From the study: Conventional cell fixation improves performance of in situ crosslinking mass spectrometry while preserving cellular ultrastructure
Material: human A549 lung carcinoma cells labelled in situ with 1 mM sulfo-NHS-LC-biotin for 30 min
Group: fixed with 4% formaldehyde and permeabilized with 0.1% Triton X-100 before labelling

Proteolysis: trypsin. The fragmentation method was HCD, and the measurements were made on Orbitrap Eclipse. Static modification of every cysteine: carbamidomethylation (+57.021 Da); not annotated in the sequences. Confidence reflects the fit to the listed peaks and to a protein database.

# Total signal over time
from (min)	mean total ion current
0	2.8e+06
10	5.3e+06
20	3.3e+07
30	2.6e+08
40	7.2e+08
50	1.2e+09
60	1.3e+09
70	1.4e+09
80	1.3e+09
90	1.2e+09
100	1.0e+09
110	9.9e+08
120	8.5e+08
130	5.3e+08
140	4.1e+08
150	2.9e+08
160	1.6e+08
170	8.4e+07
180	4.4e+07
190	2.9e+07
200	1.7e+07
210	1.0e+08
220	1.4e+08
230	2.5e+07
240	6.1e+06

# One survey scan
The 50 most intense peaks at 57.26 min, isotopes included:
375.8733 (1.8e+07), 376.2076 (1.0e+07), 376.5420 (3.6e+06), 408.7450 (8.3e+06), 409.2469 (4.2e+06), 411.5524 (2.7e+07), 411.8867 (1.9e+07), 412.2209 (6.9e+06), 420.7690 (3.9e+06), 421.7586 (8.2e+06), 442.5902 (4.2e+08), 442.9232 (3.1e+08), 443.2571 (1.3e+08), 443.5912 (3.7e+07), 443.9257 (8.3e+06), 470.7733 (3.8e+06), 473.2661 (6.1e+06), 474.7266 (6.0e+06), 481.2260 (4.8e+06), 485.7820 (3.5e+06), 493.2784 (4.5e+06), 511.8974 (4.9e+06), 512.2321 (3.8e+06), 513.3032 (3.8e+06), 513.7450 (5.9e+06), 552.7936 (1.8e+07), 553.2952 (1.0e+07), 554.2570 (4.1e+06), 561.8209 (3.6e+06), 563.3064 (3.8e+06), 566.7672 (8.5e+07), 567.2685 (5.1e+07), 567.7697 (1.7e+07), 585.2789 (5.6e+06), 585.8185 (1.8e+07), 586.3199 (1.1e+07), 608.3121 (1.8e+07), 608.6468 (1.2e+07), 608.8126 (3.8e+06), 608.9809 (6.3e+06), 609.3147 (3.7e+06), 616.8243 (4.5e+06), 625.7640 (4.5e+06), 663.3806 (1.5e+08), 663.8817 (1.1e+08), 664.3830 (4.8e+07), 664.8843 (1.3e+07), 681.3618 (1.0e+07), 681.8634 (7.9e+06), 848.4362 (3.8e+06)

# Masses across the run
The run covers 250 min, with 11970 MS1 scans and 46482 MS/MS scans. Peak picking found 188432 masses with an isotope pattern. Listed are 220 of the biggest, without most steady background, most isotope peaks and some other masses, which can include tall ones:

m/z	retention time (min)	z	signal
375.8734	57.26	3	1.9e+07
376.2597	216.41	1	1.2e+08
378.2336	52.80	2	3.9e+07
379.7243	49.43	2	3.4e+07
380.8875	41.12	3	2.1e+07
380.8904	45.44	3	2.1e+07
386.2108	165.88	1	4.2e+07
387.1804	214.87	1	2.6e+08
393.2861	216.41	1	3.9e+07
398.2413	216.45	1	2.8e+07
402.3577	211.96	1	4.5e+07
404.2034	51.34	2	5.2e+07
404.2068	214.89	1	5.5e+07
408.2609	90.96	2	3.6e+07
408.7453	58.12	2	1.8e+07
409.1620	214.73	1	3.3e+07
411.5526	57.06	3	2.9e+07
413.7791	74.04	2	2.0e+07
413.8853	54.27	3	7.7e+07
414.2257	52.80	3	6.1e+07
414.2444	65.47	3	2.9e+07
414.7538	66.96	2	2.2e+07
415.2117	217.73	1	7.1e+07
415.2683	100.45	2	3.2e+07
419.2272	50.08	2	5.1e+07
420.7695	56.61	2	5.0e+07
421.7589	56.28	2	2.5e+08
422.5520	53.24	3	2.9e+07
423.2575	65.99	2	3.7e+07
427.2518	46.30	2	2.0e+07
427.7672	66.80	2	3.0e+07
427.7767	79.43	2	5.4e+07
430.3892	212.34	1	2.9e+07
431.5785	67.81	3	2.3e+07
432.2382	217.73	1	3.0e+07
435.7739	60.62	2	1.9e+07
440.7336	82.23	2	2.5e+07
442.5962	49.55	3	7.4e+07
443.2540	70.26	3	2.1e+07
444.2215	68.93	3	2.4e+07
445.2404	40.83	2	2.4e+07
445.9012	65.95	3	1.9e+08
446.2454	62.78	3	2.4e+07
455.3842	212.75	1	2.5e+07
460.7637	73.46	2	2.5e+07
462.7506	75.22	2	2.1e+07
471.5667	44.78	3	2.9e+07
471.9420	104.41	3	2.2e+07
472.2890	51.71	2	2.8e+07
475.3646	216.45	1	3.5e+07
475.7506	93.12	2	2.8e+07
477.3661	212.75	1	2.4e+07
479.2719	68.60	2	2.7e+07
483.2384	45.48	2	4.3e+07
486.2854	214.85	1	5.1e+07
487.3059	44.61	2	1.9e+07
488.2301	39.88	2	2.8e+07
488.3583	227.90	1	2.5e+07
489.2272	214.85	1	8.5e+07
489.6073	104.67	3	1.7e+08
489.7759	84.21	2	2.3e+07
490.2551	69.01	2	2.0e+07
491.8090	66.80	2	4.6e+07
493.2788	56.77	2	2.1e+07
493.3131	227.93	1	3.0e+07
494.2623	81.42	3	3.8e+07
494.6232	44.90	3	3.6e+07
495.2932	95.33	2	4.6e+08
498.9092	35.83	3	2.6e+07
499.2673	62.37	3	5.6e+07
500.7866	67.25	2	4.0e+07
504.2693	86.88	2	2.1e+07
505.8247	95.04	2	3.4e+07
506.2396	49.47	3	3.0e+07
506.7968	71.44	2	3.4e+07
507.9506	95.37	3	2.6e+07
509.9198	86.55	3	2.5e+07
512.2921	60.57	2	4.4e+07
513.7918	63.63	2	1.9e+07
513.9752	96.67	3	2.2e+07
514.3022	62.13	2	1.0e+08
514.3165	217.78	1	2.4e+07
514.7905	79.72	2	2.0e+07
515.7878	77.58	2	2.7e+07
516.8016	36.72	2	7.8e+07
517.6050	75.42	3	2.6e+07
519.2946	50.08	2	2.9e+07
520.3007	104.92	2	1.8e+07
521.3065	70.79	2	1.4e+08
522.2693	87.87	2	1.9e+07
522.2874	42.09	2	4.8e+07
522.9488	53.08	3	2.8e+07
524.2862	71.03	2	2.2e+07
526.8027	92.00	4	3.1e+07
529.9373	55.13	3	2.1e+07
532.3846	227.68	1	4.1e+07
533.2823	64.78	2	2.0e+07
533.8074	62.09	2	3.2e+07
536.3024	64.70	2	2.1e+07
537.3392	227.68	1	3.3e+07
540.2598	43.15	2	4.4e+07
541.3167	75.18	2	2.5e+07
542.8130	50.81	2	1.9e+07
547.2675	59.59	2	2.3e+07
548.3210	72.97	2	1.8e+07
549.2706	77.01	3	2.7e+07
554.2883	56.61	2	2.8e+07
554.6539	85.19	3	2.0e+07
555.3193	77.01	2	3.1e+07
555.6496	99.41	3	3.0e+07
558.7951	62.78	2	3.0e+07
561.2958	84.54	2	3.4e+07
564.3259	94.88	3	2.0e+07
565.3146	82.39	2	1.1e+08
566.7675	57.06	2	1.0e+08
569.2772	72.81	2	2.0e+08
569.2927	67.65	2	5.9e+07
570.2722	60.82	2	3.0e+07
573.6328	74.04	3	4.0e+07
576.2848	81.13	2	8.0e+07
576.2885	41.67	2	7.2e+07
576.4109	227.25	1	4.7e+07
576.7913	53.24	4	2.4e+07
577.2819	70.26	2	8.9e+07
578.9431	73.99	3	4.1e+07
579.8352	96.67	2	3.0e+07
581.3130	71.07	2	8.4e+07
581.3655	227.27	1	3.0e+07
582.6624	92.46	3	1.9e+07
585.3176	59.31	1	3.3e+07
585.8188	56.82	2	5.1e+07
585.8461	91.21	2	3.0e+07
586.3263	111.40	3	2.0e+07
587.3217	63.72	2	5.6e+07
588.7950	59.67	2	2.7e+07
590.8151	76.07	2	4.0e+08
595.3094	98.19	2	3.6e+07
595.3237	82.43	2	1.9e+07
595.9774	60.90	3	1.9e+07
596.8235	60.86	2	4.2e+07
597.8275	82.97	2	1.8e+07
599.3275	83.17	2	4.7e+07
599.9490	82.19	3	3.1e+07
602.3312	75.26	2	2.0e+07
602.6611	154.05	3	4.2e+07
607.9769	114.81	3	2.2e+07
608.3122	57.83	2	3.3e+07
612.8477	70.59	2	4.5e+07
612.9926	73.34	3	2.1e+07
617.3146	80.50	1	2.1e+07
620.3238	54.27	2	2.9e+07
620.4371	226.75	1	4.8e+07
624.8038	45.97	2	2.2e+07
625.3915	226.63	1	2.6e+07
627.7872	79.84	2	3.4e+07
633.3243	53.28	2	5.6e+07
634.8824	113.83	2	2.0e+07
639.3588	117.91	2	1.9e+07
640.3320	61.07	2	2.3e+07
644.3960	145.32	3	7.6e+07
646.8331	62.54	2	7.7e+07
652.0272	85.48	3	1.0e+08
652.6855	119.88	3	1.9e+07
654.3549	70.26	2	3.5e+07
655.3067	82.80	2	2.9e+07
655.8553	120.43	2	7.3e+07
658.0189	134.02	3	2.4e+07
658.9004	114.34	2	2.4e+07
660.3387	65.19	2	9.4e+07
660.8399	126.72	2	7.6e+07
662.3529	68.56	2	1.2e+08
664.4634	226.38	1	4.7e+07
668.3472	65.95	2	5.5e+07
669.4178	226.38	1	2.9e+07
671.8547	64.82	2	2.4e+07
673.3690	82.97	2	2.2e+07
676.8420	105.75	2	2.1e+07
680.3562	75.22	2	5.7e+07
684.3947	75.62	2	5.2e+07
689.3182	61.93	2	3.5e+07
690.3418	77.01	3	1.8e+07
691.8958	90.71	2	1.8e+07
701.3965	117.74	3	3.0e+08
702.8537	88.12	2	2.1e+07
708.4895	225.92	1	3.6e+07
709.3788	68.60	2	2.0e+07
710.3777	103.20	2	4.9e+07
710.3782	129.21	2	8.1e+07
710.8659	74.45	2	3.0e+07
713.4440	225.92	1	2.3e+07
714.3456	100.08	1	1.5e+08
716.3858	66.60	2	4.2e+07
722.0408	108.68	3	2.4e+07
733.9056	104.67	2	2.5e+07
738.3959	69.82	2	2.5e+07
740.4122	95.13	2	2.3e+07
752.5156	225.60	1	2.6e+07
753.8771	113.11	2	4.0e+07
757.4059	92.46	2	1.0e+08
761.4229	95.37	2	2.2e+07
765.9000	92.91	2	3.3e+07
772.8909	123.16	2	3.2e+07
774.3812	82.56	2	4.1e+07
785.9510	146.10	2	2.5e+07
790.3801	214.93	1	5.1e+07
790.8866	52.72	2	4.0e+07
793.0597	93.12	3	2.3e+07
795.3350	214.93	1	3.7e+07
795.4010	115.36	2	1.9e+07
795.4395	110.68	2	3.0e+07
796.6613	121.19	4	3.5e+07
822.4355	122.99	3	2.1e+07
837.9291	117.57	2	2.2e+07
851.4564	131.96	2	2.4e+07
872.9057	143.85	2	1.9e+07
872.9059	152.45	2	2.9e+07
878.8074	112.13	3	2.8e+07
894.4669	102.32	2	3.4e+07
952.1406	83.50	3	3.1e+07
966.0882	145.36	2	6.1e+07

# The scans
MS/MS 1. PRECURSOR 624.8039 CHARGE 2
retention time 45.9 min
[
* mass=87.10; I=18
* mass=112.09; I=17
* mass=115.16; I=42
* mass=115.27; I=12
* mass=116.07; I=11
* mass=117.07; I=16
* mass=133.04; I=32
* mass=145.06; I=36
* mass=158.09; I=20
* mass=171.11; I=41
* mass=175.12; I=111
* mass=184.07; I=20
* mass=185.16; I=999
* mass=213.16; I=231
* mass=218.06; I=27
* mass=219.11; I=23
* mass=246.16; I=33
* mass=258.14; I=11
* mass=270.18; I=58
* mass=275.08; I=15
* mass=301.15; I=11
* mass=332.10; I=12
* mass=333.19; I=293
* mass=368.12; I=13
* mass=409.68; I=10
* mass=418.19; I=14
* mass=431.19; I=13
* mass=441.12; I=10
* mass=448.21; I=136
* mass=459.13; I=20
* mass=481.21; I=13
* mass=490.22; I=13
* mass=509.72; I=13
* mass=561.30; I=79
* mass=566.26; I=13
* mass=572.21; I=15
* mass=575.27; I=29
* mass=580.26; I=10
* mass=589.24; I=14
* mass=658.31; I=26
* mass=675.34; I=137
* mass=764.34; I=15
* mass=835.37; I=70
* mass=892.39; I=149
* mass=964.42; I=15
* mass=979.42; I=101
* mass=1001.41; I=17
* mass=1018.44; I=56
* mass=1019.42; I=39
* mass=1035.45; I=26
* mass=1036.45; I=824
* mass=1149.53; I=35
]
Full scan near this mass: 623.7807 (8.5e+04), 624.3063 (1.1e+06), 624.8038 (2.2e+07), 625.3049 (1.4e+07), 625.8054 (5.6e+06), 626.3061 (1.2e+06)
Proposed sequence: VIGSGCNLDSAR
Est. probability: 0.99
Fragment matches: {"112.09": "immonium R-17", "117.07": "int. GS-28", "133.04": "immonium C(cam)", "145.06": "int. GS", "158.09": "y1-17", "171.11": "int. IG", "175.12": "y1", "185.16": "a2", "213.16": "b2", "218.06": "int. GC", "246.16": "y2", "258.14": "int. IGS", "270.18": "b3", "275.08": "int. CN", "332.10": "int. GCN", "333.19": "y3", "409.68": "y7-17^2+", "418.19": "y7^2+", "431.19": "y4-17", "448.21": "y4", "481.21": "y9-18^2+", "490.22": "y9^2+", "509.72": "y10-18^2+", "561.30": "y5", "566.26": "y11-18^2+", "575.27": "y11^2+", "658.31": "y6-17", "675.34": "y6", "835.37": "y7", "892.39": "y8", "979.42": "y9", "1018.44": "y10-18", "1019.42": "y10-17", "1036.45": "y10", "1149.53": "y11"}

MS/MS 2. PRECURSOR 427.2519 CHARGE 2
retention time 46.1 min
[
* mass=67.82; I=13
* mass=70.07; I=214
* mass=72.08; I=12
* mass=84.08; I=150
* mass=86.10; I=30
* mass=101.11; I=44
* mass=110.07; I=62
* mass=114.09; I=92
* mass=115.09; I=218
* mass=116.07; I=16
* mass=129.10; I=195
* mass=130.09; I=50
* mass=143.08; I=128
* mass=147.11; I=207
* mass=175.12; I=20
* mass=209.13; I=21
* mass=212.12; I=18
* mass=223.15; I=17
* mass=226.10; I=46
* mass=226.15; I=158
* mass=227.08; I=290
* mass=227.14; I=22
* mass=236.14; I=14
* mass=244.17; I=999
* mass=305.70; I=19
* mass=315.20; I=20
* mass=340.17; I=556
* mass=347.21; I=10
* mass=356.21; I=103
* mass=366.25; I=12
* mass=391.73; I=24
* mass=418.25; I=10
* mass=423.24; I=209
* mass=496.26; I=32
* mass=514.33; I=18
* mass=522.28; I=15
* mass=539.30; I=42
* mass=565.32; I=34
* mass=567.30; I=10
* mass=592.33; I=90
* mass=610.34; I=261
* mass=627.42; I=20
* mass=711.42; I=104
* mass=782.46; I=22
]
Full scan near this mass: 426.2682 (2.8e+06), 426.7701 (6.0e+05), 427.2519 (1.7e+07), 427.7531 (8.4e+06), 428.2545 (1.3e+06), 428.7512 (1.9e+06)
Proposed sequence: IIM[+15.9949]VHPK
Est. probability: 0.85
Fragment matches: {"70.07": "immonium P", "72.08": "immonium V", "84.08": "immonium K-17", "86.10": "immonium L/I", "101.11": "immonium K", "110.07": "immonium H", "129.10": "y1-18", "130.09": "y1-17", "147.11": "y1", "226.15": "y2-18", "227.14": "y2-17", "244.17": "y2", "418.25": "p-18^2+", "592.33": "b5-18", "610.34": "b5"}

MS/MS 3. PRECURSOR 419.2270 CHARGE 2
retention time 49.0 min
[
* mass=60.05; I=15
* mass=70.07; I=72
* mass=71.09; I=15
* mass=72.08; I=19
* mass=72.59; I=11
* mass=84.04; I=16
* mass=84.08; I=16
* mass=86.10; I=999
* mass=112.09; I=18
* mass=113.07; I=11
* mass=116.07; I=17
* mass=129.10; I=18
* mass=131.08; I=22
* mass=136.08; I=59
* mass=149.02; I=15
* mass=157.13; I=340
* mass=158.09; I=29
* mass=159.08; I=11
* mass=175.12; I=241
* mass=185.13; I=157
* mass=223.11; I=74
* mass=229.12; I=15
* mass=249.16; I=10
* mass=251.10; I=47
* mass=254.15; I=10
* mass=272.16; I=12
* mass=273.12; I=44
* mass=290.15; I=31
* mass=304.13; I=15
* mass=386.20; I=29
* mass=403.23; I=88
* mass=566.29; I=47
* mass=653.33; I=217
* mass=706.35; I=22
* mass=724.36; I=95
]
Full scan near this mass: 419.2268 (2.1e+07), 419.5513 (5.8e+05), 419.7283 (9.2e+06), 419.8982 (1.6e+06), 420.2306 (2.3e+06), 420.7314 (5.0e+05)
Proposed sequence: LASYLDR
Est. probability: 0.99
Fragment matches: {"60.05": "immonium S", "86.10": "immonium L/I", "112.09": "immonium R-17", "131.08": "int. AS-28", "136.08": "immonium Y", "157.13": "a2", "158.09": "y1-17", "159.08": "int. AS", "175.12": "y1", "185.13": "b2", "223.11": "int. SY-28", "229.12": "int. LD", "251.10": "int. SY", "254.15": "b3-18", "272.16": "b3", "273.12": "y2-17", "290.15": "y2", "386.20": "y3-17", "403.23": "y3", "566.29": "y4", "653.33": "y5", "706.35": "y6-18", "724.36": "y6"}

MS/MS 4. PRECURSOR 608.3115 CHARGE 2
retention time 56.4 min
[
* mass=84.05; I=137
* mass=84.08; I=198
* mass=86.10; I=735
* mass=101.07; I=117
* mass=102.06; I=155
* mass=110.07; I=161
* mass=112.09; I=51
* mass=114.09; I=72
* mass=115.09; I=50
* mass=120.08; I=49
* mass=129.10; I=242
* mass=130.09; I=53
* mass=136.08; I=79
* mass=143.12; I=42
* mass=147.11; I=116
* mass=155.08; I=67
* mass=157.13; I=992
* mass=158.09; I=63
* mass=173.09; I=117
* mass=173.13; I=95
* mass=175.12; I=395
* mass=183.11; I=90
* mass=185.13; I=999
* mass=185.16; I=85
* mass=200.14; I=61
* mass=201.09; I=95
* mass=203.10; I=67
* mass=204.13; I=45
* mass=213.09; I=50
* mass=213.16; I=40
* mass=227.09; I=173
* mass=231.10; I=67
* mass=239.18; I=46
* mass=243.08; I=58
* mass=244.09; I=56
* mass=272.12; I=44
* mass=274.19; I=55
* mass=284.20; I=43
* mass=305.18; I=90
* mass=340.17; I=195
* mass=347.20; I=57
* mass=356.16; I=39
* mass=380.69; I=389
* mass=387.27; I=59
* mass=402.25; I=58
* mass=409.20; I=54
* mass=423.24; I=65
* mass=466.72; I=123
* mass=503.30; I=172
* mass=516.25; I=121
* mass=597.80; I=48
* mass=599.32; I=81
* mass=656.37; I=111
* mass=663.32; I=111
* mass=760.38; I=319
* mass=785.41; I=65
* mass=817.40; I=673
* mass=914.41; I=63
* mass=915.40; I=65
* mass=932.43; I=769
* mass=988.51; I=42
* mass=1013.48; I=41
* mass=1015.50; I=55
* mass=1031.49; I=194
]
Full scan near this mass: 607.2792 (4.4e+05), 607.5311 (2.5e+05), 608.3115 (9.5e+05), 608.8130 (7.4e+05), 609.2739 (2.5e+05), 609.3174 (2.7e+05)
Proposed sequence: ALVDGPCTQVR
Est. probability: 0.99
Fragment matches: {"84.05": "immonium Q-17", "86.10": "immonium L/I", "101.07": "immonium Q", "112.09": "immonium R-17", "155.08": "int. GP", "157.13": "a2", "158.09": "y1-17", "175.12": "y1", "185.13": "b2", "185.16": "int. LV-28", "213.16": "int. LV", "272.12": "int. VDG", "274.19": "y2", "284.20": "b3", "380.69": "y6^2+", "402.25": "y3", "409.20": "y7^2+", "466.72": "y8^2+", "503.30": "y4", "516.25": "y9^2+", "663.32": "y5", "760.38": "y6", "817.40": "y7", "914.41": "y8-18", "915.40": "y8-17", "932.43": "y8", "1013.48": "y9-18", "1031.49": "y9"}

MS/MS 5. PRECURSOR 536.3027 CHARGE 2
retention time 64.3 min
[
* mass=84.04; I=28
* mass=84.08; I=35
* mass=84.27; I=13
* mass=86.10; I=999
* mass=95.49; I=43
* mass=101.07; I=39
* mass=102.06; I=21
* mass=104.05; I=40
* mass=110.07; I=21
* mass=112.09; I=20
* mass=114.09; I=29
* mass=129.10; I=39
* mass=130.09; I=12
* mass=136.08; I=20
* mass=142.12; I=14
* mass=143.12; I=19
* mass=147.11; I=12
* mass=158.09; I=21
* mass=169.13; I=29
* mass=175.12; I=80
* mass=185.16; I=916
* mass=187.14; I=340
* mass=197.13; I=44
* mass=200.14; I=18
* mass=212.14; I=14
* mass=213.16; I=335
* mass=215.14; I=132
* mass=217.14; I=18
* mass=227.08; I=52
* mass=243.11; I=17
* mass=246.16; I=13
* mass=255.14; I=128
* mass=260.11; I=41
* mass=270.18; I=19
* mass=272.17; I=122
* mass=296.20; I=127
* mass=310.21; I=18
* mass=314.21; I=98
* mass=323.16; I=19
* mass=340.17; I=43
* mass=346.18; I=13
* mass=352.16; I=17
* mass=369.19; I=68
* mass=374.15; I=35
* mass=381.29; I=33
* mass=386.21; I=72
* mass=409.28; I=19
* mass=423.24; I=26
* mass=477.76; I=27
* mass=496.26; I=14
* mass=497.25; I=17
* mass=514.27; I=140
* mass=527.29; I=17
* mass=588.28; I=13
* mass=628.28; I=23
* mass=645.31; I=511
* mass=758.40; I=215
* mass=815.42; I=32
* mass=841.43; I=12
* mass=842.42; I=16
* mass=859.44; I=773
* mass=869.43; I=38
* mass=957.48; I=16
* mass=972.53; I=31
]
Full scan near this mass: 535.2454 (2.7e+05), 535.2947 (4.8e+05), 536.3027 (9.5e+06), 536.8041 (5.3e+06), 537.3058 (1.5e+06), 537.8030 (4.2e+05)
Proposed sequence: VITIMQNPR
Est. probability: 0.99
Fragment matches: {"84.04": "immonium Q-17", "86.10": "immonium L/I", "101.07": "immonium Q", "104.05": "immonium M", "112.09": "immonium R-17", "158.09": "y1-17", "175.12": "y1", "185.16": "a2", "187.14": "int. IT-28", "197.13": "int. IT-18", "213.16": "b2", "215.14": "int. IT", "243.11": "int. QN", "255.14": "y2-17", "260.11": "int. MQ", "272.17": "y2", "296.20": "b3-18", "314.21": "b3", "323.16": "y5^2+", "346.18": "int. TIM", "369.19": "y3-17", "374.15": "int. MQN", "386.21": "y3", "409.28": "b4-18", "477.76": "y8-18^2+", "496.26": "y4-18", "497.25": "y4-17", "514.27": "y4", "527.29": "p-18^2+", "628.28": "y5-17", "645.31": "y5", "758.40": "y6", "841.43": "y7-18", "842.42": "y7-17", "859.44": "y7", "972.53": "y8"}

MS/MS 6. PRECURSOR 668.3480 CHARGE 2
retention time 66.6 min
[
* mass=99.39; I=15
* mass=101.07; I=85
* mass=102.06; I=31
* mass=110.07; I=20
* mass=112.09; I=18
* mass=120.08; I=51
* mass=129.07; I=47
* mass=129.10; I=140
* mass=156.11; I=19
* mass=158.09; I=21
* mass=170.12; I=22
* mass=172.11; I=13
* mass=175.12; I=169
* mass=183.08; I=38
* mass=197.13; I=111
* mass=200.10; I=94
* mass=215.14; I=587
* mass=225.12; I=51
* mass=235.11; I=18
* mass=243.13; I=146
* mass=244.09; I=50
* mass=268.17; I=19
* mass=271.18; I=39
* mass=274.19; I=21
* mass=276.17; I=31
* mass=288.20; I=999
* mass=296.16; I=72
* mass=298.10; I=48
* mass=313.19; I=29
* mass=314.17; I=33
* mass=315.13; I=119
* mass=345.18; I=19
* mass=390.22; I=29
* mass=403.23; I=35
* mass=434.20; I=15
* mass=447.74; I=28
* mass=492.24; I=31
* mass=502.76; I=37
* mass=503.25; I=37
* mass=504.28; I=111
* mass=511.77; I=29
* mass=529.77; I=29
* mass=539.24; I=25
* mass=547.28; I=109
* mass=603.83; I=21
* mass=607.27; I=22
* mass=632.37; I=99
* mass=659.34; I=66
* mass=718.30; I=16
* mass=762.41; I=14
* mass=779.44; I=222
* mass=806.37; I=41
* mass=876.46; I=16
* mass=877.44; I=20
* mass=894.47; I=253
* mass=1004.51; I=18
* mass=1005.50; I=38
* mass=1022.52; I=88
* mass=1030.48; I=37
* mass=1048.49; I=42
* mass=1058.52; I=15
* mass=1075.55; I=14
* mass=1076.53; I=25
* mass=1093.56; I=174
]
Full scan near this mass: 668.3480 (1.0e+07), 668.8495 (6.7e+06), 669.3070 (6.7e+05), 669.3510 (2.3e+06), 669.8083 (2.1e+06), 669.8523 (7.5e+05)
Proposed sequence: EIAQDFKTDLR
Est. probability: 0.99
Fragment matches: {"101.07": "immonium Q", "102.06": "a1", "112.09": "immonium R-17", "120.08": "immonium F", "158.09": "y1-17", "172.11": "int. AQ-28", "175.12": "y1", "200.10": "int. AQ", "215.14": "a2", "225.12": "b2-18", "243.13": "b2", "244.09": "int. QD", "271.18": "y2-17", "276.17": "int. FK", "288.20": "y2", "296.16": "b3-18", "313.19": "int. IAQ", "314.17": "b3", "315.13": "int. AQD", "345.18": "int. KTD", "390.22": "y6^2+", "403.23": "y3", "447.74": "y7^2+", "492.24": "int. DFKT", "502.76": "y8-18^2+", "503.25": "y8-17^2+", "504.28": "y4", "511.77": "y8^2+", "539.24": "b5-18", "547.28": "y9^2+", "603.83": "y10^2+", "632.37": "y5", "659.34": "p-18^2+", "762.41": "y6-17", "779.44": "y6", "876.46": "y7-18", "877.44": "y7-17", "894.47": "y7", "1004.51": "y8-18", "1005.50": "y8-17", "1022.52": "y8", "1030.48": "b9-18", "1048.49": "b9", "1075.55": "y9-18", "1076.53": "y9-17", "1093.56": "y9"}

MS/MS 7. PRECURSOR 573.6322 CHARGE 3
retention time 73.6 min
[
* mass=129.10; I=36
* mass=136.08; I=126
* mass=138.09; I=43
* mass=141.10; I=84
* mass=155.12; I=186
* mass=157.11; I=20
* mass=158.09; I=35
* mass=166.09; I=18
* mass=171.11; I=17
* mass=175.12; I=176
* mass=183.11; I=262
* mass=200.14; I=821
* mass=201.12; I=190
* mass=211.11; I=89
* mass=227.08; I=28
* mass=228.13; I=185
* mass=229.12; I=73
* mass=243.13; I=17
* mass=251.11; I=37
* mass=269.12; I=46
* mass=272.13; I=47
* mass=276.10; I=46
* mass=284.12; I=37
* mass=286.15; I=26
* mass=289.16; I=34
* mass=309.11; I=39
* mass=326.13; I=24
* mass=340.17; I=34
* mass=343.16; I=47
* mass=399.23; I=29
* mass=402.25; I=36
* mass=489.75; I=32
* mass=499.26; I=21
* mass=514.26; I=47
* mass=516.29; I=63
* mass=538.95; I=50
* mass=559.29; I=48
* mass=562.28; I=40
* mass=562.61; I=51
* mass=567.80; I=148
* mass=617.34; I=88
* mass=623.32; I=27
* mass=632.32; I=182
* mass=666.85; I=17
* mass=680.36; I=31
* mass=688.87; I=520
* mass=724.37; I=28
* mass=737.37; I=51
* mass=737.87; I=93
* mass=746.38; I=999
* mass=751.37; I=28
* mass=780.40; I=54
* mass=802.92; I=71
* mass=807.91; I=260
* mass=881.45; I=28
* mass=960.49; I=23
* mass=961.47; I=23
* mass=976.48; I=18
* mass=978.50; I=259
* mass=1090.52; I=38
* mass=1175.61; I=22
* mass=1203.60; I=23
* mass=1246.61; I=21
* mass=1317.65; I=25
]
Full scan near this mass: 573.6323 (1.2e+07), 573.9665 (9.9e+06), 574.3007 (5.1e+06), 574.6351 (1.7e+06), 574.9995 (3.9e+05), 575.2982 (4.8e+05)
Proposed sequence: NLDIERPTYTNLNR
Est. probability: 0.99
Fragment matches: {"136.08": "immonium Y", "157.11": "y1-18", "158.09": "y1-17", "175.12": "y1", "200.14": "a2", "201.12": "int. LD-28", "211.11": "b2-17", "228.13": "b2", "229.12": "int. LD", "243.13": "int. IE", "272.13": "y2-17", "286.15": "int. ER", "289.16": "y2", "326.13": "b3-17", "343.16": "b3", "399.23": "int. IER", "402.25": "y3", "489.75": "y8^2+", "499.26": "y4-17", "514.26": "int. DIER", "516.29": "y4", "559.29": "y9-17^2+", "567.80": "y9^2+", "617.34": "y5", "623.32": "y10-18^2+", "632.32": "y10^2+", "680.36": "y11-17^2+", "688.87": "y11^2+", "724.37": "b6-17", "737.37": "y12-18^2+", "737.87": "y12-17^2+", "746.38": "y12^2+", "780.40": "y6", "802.92": "y13^2+", "881.45": "y7", "960.49": "y8-18", "961.47": "y8-17", "978.50": "y8", "1175.61": "a10", "1203.60": "b10", "1246.61": "y10-17", "1317.65": "b11"}

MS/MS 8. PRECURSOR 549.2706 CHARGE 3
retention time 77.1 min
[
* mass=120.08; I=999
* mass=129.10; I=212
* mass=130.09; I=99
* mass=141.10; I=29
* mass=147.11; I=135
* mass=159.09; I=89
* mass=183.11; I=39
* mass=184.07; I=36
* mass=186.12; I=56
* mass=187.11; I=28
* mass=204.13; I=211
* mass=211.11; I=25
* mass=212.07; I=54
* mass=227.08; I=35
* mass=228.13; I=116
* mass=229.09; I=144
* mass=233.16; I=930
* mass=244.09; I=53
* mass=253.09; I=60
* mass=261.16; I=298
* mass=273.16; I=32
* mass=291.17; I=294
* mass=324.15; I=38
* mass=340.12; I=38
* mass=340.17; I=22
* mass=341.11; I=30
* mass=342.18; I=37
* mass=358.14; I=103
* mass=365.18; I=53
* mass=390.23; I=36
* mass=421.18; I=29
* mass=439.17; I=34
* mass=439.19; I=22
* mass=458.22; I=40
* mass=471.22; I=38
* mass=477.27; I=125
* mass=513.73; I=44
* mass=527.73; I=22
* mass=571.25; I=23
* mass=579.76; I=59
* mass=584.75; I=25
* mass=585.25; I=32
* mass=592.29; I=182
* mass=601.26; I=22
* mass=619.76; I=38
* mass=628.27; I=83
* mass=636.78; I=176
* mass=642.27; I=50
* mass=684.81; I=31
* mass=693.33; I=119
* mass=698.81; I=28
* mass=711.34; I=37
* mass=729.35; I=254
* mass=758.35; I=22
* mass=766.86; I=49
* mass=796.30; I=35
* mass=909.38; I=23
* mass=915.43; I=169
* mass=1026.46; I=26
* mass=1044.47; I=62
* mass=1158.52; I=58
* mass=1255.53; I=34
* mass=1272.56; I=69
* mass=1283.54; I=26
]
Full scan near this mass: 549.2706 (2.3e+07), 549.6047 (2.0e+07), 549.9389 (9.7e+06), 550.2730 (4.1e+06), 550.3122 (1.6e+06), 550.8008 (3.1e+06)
Proposed sequence: IFINNEWHDSVSGK
Est. probability: 0.99
Fragment matches: {"120.08": "immonium F", "129.10": "y1-18", "130.09": "y1-17", "147.11": "y1", "159.09": "immonium W", "186.12": "y2-18", "187.11": "y2-17", "204.13": "y2", "228.13": "int. IN", "229.09": "int. NN", "233.16": "a2", "244.09": "int. NE", "253.09": "int. HD", "261.16": "b2", "273.16": "y3-18", "291.17": "y3", "324.15": "int. WH", "340.12": "int. HDS", "342.18": "int. INN", "358.14": "int. NNE", "365.18": "y7^2+", "390.23": "y4", "439.19": "int. HDSV", "458.22": "y8^2+", "471.22": "int. INNE", "477.27": "y5", "513.73": "y9-18^2+", "571.25": "y10-17^2+", "579.76": "y10^2+", "592.29": "y6", "628.27": "y11-17^2+", "636.78": "y11^2+", "684.81": "y12-17^2+", "693.33": "y12^2+", "711.34": "y7-18", "729.35": "y7", "758.35": "y13-17^2+", "766.86": "y13^2+", "915.43": "y8", "1026.46": "y9-18", "1044.47": "y9", "1158.52": "y10", "1255.53": "y11-17", "1272.56": "y11"}

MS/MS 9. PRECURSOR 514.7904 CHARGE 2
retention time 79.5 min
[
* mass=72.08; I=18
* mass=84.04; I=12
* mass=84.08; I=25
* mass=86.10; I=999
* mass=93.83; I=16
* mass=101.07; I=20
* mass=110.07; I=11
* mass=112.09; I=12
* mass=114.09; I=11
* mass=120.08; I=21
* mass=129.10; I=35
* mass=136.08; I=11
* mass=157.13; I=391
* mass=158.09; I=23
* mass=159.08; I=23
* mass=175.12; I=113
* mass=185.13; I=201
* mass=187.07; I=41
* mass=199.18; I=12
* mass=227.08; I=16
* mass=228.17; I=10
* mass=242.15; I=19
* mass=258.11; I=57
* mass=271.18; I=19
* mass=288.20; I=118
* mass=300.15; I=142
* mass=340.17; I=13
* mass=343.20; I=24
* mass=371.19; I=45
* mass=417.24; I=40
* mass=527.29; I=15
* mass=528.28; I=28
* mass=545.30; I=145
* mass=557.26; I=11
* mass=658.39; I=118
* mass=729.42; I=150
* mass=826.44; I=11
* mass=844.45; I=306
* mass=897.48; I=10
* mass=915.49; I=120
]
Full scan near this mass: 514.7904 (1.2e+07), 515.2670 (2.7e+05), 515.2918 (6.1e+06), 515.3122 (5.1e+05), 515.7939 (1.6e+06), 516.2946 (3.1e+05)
Proposed sequence: LADALQELR
Est. probability: 0.99
Fragment matches: {"84.04": "immonium E-18", "86.10": "immonium L/I", "101.07": "immonium Q", "112.09": "immonium R-17", "157.13": "a2", "158.09": "y1-17", "159.08": "int. AD-28", "175.12": "y1", "185.13": "b2", "187.07": "int. AD", "242.15": "int. LQ", "258.11": "int. QE", "271.18": "y2-17", "288.20": "y2", "300.15": "b3", "343.20": "a4", "371.19": "b4", "417.24": "y3", "527.29": "y4-18", "528.28": "y4-17", "545.30": "y4", "658.39": "y5", "729.42": "y6", "826.44": "y7-18", "844.45": "y7", "897.48": "y8-18", "915.49": "y8"}

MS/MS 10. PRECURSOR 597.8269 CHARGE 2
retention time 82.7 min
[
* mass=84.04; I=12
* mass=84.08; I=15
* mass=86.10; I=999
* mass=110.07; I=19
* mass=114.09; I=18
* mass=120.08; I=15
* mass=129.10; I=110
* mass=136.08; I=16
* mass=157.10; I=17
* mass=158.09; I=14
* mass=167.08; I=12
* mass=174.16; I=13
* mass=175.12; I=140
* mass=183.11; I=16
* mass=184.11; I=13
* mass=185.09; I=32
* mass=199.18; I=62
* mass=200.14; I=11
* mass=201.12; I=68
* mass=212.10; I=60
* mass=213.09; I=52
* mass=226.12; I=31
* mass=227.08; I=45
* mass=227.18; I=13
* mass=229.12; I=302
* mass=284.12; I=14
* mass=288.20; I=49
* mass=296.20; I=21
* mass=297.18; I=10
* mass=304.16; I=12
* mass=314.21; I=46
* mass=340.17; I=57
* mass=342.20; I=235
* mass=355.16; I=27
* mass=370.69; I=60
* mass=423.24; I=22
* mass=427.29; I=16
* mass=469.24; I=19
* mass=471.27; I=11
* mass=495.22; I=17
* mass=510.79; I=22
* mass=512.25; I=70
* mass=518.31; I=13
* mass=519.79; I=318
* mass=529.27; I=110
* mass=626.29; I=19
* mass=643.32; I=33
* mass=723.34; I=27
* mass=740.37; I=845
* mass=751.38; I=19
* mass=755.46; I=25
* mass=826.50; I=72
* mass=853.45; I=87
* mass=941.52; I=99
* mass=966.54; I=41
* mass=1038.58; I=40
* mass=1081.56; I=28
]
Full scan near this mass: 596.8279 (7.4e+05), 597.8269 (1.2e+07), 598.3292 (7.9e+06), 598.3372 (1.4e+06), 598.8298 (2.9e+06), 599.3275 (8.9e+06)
Proposed sequence: IDIIPNPQER
Est. probability: 0.99
Fragment matches: {"84.04": "immonium E-18", "86.10": "immonium L/I", "158.09": "y1-17", "175.12": "y1", "184.11": "int. PN-28", "199.18": "int. II-28", "201.12": "a2", "212.10": "int. PN", "226.12": "int. PQ", "227.18": "int. II", "229.12": "b2", "304.16": "y2", "314.21": "a3", "342.20": "b3", "355.16": "int. PQE", "370.69": "y6^2+", "512.25": "y4-17", "529.27": "y4", "626.29": "y5-17", "643.32": "y5", "723.34": "y6-17", "740.37": "y6", "853.45": "y7", "966.54": "y8", "1081.56": "y9"}

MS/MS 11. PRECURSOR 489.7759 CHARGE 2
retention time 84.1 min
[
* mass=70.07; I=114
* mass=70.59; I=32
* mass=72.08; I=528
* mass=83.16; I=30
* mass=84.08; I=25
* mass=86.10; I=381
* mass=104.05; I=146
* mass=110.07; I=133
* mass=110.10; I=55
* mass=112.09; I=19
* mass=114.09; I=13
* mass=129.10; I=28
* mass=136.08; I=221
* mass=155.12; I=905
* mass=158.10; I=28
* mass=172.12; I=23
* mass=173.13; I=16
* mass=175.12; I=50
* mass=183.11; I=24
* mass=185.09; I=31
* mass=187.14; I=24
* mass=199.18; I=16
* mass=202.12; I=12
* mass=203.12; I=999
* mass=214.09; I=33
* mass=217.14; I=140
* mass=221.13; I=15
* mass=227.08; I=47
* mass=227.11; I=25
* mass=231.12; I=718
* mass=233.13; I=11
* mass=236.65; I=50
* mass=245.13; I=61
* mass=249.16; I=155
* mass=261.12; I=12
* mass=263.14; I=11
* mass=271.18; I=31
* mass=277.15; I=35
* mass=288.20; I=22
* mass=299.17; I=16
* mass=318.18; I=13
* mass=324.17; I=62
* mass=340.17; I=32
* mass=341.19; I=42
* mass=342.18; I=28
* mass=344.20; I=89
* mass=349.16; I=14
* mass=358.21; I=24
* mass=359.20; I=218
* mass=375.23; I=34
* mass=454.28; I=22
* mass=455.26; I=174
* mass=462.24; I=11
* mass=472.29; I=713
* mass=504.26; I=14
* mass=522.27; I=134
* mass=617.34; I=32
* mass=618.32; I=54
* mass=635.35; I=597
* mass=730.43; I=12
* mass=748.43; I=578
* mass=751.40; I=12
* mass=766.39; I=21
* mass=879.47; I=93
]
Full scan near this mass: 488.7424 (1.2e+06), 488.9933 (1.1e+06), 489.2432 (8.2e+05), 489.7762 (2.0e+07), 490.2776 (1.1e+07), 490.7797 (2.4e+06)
Proposed sequence: VMLYPSRI
Est. probability: 0.99
Fragment matches: {"70.07": "immonium P", "72.08": "immonium V", "86.10": "immonium L/I", "104.05": "immonium M", "112.09": "immonium R-17", "114.09": "y1-18", "136.08": "immonium Y", "185.09": "int. PS", "203.12": "a2", "217.14": "int. ML-28", "231.12": "b2", "233.13": "int. YP-28", "236.65": "y4^2+", "245.13": "int. ML", "249.16": "int. LY-28", "261.12": "int. YP", "271.18": "y2-17", "277.15": "int. LY", "288.20": "y2", "318.18": "y5^2+", "341.19": "int. PSR", "344.20": "b3", "358.21": "y3-17", "375.23": "y3", "454.28": "y4-18", "455.26": "y4-17", "472.29": "y4", "504.26": "int. YPSR", "617.34": "y5-18", "618.32": "y5-17", "635.35": "y5", "730.43": "y6-18", "748.43": "y6", "879.47": "y7"}

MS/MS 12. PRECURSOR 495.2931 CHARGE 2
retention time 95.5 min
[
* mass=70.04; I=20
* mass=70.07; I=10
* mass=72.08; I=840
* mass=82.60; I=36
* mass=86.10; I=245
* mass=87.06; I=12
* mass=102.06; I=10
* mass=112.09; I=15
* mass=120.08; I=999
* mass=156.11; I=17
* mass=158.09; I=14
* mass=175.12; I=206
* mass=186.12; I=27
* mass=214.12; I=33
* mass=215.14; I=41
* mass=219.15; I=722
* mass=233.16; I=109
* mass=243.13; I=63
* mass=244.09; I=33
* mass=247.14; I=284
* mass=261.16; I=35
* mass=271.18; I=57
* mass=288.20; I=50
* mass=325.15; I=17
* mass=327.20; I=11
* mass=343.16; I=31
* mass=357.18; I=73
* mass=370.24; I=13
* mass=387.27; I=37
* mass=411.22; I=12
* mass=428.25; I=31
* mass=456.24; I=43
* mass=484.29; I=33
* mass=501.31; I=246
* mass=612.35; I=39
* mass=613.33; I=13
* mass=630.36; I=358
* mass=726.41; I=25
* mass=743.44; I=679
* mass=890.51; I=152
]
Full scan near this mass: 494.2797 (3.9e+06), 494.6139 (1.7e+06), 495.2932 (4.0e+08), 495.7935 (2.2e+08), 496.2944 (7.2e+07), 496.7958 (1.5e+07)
Proposed sequence: VFLENVIR
Est. probability: 0.99
Fragment matches: {"72.08": "immonium V", "86.10": "immonium L/I", "87.06": "immonium N", "102.06": "immonium E", "112.09": "immonium R-17", "120.08": "immonium F", "158.09": "y1-17", "175.12": "y1", "186.12": "int. NV-28", "214.12": "int. NV", "215.14": "int. LE-28", "219.15": "a2", "233.16": "int. FL-28", "243.13": "int. LE", "244.09": "int. EN", "247.14": "b2", "261.16": "int. FL", "271.18": "y2-17", "288.20": "y2", "325.15": "int. ENV-18", "327.20": "int. NVI", "343.16": "int. ENV", "357.18": "int. LEN", "370.24": "y3-17", "387.27": "y3", "456.24": "int. LENV", "484.29": "y4-17", "501.31": "y4", "612.35": "y5-18", "613.33": "y5-17", "630.36": "y5", "726.41": "y6-17", "743.44": "y6", "890.51": "y7"}

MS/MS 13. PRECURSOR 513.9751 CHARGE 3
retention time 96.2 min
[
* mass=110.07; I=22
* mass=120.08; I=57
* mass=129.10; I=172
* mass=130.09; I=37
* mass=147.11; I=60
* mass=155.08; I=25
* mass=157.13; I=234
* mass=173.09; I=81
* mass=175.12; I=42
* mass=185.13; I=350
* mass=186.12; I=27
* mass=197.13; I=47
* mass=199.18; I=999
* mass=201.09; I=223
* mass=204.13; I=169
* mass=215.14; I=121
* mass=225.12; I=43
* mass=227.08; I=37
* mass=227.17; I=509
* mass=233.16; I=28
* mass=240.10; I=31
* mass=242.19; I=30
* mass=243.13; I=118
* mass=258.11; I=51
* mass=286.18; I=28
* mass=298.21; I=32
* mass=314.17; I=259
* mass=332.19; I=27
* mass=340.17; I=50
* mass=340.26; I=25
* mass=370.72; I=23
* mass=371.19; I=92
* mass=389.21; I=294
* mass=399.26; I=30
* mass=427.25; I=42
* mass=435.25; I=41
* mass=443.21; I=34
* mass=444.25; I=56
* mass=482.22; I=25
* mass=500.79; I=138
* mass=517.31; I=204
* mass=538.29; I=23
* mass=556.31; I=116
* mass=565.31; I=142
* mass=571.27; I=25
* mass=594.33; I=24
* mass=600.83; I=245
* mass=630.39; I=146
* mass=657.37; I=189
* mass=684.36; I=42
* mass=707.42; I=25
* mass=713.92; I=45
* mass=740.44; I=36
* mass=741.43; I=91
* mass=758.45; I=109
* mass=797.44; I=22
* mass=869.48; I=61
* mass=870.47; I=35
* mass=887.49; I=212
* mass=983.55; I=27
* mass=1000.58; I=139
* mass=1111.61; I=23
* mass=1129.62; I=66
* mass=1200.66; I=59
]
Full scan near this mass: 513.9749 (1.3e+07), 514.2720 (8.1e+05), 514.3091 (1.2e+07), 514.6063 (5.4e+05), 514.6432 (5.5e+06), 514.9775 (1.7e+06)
Proposed sequence: ILLAELEQLKGQGK
Est. probability: 0.99
Fragment matches: {"129.10": "y1-18", "130.09": "y1-17", "147.11": "y1", "157.13": "int. LA-28", "173.09": "int. AE-28", "185.13": "int. LA", "186.12": "y2-18", "199.18": "a2", "201.09": "int. AE", "204.13": "y2", "215.14": "int. EL-28", "225.12": "int. EL-18", "227.17": "b2", "240.10": "int. EQ-18", "242.19": "int. LK", "243.13": "int. EL", "258.11": "int. EQ", "298.21": "int. LLA", "314.17": "int. LAE", "332.19": "y3", "340.26": "b3", "371.19": "int. LEQ", "389.21": "y4", "427.25": "int. LLAE", "435.25": "y8-18^2+", "443.21": "int. AELE", "444.25": "y8^2+", "500.79": "y9^2+", "517.31": "y5", "556.31": "y10-18^2+", "565.31": "y10^2+", "600.83": "y11^2+", "630.39": "y6", "657.37": "y12^2+", "713.92": "y13^2+", "741.43": "y7-17", "758.45": "y7", "869.48": "y8-18", "870.47": "y8-17", "887.49": "y8", "983.55": "y9-17", "1000.58": "y9", "1111.61": "y10-18", "1129.62": "y10", "1200.66": "y11"}

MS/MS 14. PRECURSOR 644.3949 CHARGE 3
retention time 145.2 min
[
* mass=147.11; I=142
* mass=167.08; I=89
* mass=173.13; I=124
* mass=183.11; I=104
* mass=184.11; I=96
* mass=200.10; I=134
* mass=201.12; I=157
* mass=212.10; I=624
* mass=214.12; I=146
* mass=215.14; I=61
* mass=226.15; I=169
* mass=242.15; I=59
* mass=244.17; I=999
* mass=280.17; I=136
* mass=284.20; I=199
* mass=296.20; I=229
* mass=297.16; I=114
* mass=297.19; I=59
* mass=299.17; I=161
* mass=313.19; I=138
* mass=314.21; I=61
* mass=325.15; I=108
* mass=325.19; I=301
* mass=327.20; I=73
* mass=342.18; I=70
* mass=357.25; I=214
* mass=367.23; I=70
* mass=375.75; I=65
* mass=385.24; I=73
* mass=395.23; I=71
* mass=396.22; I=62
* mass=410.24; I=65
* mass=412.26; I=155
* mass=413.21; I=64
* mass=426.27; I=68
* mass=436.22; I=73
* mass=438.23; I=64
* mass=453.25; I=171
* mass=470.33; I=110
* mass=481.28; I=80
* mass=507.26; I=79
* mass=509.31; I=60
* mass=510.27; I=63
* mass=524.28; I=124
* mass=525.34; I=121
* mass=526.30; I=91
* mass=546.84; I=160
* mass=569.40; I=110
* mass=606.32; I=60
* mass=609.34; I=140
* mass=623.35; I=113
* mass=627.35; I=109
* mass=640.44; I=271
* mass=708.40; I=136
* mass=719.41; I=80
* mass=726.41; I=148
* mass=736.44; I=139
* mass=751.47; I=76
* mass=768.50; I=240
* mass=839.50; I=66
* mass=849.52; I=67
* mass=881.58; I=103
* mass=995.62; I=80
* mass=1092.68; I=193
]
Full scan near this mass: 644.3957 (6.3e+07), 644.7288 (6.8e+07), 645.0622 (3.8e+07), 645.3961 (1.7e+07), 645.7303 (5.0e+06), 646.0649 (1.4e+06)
Proposed sequence: VTIAQGGVLPNIQAVLLPK
Est. probability: 0.99
Fragment matches: {"147.11": "y1", "173.13": "a2", "183.11": "b2-18", "184.11": "int. PN-28", "200.10": "int. AQ", "201.12": "b2", "212.10": "int. PN", "214.12": "int. GGV", "215.14": "int. TI", "226.15": "y2-18", "242.15": "int. IQ", "244.17": "y2", "284.20": "int. AVL", "296.20": "b3-18", "299.17": "int. QAV", "313.19": "int. IAQ", "314.21": "b3", "325.19": "int. LPN", "327.20": "int. GGVL", "342.18": "int. QGGV", "357.25": "y3", "367.23": "b4-18", "385.24": "b4", "412.26": "int. IQAV", "453.25": "int. PNIQ", "470.33": "y4", "524.28": "int. PNIQA", "546.84": "y10^2+", "569.40": "y5", "609.34": "b7-18", "623.35": "int. PNIQAV", "627.35": "b7", "640.44": "y6", "708.40": "b8-18", "726.41": "b8", "751.47": "y7-17", "768.50": "y7", "839.50": "b9", "881.58": "y8", "995.62": "y9", "1092.68": "y10"}

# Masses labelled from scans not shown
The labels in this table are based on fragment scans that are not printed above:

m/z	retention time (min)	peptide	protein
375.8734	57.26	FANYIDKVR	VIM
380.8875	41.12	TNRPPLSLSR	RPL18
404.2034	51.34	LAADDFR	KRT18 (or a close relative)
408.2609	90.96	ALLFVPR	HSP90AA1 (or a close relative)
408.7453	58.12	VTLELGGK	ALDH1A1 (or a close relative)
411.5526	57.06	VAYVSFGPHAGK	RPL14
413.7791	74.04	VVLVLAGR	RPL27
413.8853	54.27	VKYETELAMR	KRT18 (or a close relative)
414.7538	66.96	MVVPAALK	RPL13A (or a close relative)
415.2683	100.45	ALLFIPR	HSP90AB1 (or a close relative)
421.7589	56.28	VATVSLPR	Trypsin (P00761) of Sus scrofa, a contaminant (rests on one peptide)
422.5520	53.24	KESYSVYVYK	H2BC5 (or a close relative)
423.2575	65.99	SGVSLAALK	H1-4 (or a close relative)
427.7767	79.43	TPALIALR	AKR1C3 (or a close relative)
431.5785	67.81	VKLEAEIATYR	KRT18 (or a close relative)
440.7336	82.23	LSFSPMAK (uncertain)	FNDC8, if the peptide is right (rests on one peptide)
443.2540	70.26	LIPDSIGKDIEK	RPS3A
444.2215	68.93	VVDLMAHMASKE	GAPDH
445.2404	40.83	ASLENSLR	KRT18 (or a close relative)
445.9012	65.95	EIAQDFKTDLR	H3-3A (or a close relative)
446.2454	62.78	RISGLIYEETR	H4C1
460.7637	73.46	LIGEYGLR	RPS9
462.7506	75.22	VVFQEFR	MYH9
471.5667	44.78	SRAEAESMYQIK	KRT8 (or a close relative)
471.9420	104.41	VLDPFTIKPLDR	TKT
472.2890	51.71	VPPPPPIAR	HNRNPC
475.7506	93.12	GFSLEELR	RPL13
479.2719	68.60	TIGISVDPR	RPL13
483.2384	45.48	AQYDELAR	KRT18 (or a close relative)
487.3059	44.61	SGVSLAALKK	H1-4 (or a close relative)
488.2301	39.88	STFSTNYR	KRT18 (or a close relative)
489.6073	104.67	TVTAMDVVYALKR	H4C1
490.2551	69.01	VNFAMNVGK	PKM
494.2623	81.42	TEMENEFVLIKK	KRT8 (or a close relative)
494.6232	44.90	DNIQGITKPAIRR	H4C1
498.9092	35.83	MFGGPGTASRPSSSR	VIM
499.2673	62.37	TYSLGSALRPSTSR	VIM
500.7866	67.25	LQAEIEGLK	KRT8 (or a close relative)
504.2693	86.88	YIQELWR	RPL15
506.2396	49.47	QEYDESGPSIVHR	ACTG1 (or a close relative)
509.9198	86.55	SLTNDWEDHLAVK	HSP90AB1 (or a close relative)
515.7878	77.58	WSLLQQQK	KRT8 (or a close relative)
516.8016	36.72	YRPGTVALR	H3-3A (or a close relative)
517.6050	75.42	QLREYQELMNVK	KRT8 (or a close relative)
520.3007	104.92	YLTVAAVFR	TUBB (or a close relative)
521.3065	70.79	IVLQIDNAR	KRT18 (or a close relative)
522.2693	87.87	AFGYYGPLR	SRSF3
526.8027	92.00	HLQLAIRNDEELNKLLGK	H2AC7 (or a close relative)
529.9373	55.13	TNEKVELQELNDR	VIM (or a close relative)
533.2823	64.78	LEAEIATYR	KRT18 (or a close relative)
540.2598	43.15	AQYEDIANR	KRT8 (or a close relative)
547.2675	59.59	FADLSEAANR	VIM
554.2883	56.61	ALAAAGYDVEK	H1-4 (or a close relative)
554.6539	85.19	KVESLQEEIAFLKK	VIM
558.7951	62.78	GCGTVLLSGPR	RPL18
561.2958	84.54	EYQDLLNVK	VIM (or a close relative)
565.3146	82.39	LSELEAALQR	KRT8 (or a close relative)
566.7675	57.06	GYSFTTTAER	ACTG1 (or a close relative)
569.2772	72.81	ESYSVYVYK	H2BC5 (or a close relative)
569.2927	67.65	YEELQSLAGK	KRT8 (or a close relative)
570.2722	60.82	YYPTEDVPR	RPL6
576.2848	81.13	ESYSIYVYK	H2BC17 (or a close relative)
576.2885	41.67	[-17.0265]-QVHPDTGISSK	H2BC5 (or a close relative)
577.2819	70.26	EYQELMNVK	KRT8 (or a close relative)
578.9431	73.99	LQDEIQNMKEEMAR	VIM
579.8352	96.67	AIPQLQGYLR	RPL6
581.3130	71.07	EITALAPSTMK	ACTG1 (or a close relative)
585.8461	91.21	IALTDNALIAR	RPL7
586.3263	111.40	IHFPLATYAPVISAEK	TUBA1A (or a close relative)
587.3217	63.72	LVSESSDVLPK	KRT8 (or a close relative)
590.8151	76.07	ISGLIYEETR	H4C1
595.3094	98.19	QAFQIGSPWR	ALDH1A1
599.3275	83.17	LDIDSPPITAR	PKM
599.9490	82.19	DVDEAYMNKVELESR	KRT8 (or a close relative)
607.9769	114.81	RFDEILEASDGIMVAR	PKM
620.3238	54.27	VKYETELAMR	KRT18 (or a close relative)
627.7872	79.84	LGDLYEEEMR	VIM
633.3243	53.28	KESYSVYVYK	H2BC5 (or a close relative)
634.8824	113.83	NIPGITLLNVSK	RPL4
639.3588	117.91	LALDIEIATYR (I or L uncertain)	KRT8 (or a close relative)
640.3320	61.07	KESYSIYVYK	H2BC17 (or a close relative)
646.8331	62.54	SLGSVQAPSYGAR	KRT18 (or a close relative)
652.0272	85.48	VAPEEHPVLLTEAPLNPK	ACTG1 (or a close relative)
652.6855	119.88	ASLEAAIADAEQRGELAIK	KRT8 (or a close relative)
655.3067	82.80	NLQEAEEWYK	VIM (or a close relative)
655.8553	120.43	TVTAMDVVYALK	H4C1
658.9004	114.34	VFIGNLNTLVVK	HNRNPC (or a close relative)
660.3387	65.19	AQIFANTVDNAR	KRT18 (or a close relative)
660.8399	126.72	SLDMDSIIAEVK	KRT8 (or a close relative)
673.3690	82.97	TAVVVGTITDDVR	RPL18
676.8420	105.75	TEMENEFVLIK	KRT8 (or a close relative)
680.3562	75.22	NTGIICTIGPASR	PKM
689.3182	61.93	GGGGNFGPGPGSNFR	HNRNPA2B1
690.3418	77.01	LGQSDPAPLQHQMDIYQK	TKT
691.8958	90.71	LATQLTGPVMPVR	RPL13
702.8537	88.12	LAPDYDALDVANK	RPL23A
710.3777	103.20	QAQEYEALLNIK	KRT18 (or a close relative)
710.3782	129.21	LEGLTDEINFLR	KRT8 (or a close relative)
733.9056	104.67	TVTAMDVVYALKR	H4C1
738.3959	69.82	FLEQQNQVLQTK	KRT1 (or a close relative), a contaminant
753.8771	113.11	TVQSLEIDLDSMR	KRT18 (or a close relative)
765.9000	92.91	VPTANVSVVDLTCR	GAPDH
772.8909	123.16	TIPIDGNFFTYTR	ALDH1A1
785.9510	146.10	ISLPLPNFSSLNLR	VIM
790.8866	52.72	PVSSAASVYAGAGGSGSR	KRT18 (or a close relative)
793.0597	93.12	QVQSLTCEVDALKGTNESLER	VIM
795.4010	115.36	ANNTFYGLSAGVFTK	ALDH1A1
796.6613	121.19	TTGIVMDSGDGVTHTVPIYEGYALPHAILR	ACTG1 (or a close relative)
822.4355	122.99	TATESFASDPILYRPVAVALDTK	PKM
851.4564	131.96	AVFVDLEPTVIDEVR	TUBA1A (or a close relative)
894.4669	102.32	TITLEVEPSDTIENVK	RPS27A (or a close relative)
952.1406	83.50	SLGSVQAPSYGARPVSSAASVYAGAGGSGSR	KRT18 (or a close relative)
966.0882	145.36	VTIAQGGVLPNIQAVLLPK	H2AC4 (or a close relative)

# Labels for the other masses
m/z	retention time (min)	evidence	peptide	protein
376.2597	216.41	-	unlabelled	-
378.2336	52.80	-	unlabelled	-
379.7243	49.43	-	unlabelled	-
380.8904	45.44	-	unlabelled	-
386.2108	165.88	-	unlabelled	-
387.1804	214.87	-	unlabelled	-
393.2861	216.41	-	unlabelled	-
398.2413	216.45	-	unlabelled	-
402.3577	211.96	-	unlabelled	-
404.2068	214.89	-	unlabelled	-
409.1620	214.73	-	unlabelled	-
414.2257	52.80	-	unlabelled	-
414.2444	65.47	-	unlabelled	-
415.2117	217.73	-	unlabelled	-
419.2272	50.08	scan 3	LASYLDR	KRT18 (or a close relative)
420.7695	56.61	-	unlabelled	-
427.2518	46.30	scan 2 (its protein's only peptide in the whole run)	IIM[+15.9949]VHPK	TOP6BL (rests on one peptide)
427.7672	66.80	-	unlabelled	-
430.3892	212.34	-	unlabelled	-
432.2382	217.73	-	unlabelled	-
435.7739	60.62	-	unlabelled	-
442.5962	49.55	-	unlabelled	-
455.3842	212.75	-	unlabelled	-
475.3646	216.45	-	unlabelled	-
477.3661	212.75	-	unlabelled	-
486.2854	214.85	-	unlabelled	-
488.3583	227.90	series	likely a PEG-type polymer or detergent, in a series with steps of C2H4O	-
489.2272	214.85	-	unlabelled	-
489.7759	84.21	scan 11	VMLYPSRI	RPL35A
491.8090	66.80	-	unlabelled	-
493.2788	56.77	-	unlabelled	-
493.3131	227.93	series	likely a PEG-type polymer or detergent, in a series with steps of C2H4O	-
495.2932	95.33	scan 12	VFLENVIR	H4C1
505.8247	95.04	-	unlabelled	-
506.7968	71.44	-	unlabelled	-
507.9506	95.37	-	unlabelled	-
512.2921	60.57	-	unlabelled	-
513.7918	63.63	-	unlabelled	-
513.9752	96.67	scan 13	ILLAELEQLKGQGK	VIM
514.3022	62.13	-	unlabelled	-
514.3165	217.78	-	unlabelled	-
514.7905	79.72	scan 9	LADALQELR	LMNA
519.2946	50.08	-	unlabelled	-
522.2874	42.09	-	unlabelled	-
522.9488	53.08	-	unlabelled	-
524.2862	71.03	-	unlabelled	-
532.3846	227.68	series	likely a PEG-type polymer or detergent, in a series with steps of C2H4O	-
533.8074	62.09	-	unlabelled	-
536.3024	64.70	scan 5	VITIMQNPR	RPS18
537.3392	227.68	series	likely a PEG-type polymer or detergent, in a series with steps of C2H4O	-
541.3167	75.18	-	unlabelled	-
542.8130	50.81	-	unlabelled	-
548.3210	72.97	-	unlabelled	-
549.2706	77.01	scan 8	IFINNEWHDSVSGK	ALDH1A1
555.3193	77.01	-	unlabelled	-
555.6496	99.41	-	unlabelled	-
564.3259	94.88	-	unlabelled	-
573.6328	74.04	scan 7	NLDIERPTYTNLNR	TUBA1A (or a close relative)
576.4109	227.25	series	likely a PEG-type polymer or detergent, in a series with steps of C2H4O	-
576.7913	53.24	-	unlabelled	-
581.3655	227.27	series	likely a PEG-type polymer or detergent, in a series with steps of C2H4O	-
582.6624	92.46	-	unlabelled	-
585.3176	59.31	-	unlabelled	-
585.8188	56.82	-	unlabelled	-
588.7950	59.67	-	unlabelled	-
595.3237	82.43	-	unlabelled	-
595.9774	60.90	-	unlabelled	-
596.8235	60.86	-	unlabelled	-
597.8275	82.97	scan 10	IDIIPNPQER	HSP90AB1 (or a close relative)
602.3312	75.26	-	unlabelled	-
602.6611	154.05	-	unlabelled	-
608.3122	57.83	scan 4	ALVDGPCTQVR	RPL14
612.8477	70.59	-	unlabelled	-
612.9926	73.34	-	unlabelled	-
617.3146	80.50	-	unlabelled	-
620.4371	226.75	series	likely a PEG-type polymer or detergent, in a series with steps of C2H4O	-
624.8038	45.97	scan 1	VIGSGCNLDSAR	LDHA (or a close relative)
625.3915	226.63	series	likely a PEG-type polymer or detergent, in a series with steps of C2H4O	-
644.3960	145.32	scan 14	VTIAQGGVLPNIQAVLLPK	H2AC4 (or a close relative)
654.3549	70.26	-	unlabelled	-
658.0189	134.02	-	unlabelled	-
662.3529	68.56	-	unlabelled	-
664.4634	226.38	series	likely a PEG-type polymer or detergent, in a series with steps of C2H4O	-
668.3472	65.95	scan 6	EIAQDFKTDLR	H3-3A (or a close relative)
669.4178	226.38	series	likely a PEG-type polymer or detergent, in a series with steps of C2H4O	-
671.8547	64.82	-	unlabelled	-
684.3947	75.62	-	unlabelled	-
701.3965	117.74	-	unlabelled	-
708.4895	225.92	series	likely a PEG-type polymer or detergent, in a series with steps of C2H4O	-
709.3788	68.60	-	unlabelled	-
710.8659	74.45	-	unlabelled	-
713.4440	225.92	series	likely a PEG-type polymer or detergent, in a series with steps of C2H4O	-
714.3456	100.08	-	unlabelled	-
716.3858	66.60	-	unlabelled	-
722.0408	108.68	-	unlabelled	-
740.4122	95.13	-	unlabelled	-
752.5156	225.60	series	likely a PEG-type polymer or detergent, in a series with steps of C2H4O	-
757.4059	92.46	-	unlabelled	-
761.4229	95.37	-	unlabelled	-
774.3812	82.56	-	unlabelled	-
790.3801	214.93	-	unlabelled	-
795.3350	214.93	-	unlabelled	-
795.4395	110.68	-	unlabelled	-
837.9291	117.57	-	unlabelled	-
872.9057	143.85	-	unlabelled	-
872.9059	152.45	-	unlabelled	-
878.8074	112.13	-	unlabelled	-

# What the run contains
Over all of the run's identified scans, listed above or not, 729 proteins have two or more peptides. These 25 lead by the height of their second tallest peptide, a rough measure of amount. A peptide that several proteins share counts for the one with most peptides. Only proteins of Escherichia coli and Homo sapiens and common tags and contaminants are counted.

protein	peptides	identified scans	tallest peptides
Histone H4 (H4C1, P62805)	14	225	4.6e+08 4.2e+08 4.0e+08
Histone H2B type 1-D (H2BC5, P58876) (or a close relative)	11	161	4.6e+08 2.0e+08 1.0e+08
Histone H3.3 (H3-3A, P84243)	5	82	2.8e+08 1.9e+08 7.8e+07
Actin, cytoplasmic 2 (ACTG1, P63261) (or a close relative)	27	343	1.4e+08 1.0e+08 1.0e+08
Histone H2A type 1-B/E (H2AC4, P04908) (or a close relative)	7	109	5.3e+08 9.6e+07 7.6e+07
Keratin, type I cytoskeletal 18 (KRT18, P05783)	42	476	1.4e+08 9.4e+07 7.7e+07
Keratin, type II cytoskeletal 8 (KRT8, P05787)	45	474	1.1e+08 8.9e+07 8.1e+07
Vimentin (VIM, P08670)	50	437	7.2e+07 5.6e+07 4.4e+07
Pyruvate kinase PKM (PKM, P14618)	33	249	5.7e+07 4.7e+07 3.6e+07
Histone H1.4 (H1-4, P10412)	12	91	1.1e+08 3.7e+07 2.8e+07
Aldehyde dehydrogenase 1A1 (ALDH1A1, P00352)	35	274	3.6e+07 3.2e+07 2.7e+07
Heat shock protein HSP 90-beta (HSP90AB1, P08238)	38	248	5.6e+07 3.2e+07 2.5e+07
Histone H2A type 1-D (H2AC7, P20671) (or a close relative)	2	53	6.1e+07 3.1e+07
Ubiquitin-ribosomal protein eS31 fusion protein (RPS27A, P62979)	9	142	3.4e+07 3.0e+07 1.7e+07
Large ribosomal subunit protein eL6 (RPL6, Q02878)	16	116	3.0e+07 3.0e+07 1.4e+07
Large ribosomal subunit protein eL14 (RPL14, P50914)	5	31	3.3e+07 2.9e+07 1.6e+07
Large ribosomal subunit protein eL13 (RPL13, P26373)	10	52	2.8e+07 2.7e+07 1.8e+07
Tubulin alpha-1A chain (TUBA1A, Q71U36) (or a close relative)	23	176	4.0e+07 2.4e+07 2.0e+07
Glyceraldehyde-3-phosphate dehydrogenase (GAPDH, P04406)	19	140	3.3e+07 2.4e+07 1.6e+07
Heterogeneous nuclear ribonucleoproteins C1/C2 (HNRNPC, P07910)	16	104	2.8e+07 2.4e+07 1.4e+07
Heat shock cognate 71 kDa protein (HSPA8, P11142)	27	179	2.9e+07 2.3e+07 1.8e+07
Histone H2B type 1-O (H2BC17, P23527) (or a close relative)	2	21	8.0e+07 2.3e+07
Large ribosomal subunit protein eL18 (RPL18, Q07020)	9	67	3.0e+07 2.2e+07 2.1e+07
Tubulin beta chain (TUBB, P07437)	28	234	2.5e+07 1.9e+07 1.8e+07
Prelamin-A/C (LMNA, P02545)	39	191	2.0e+07 1.9e+07 1.3e+07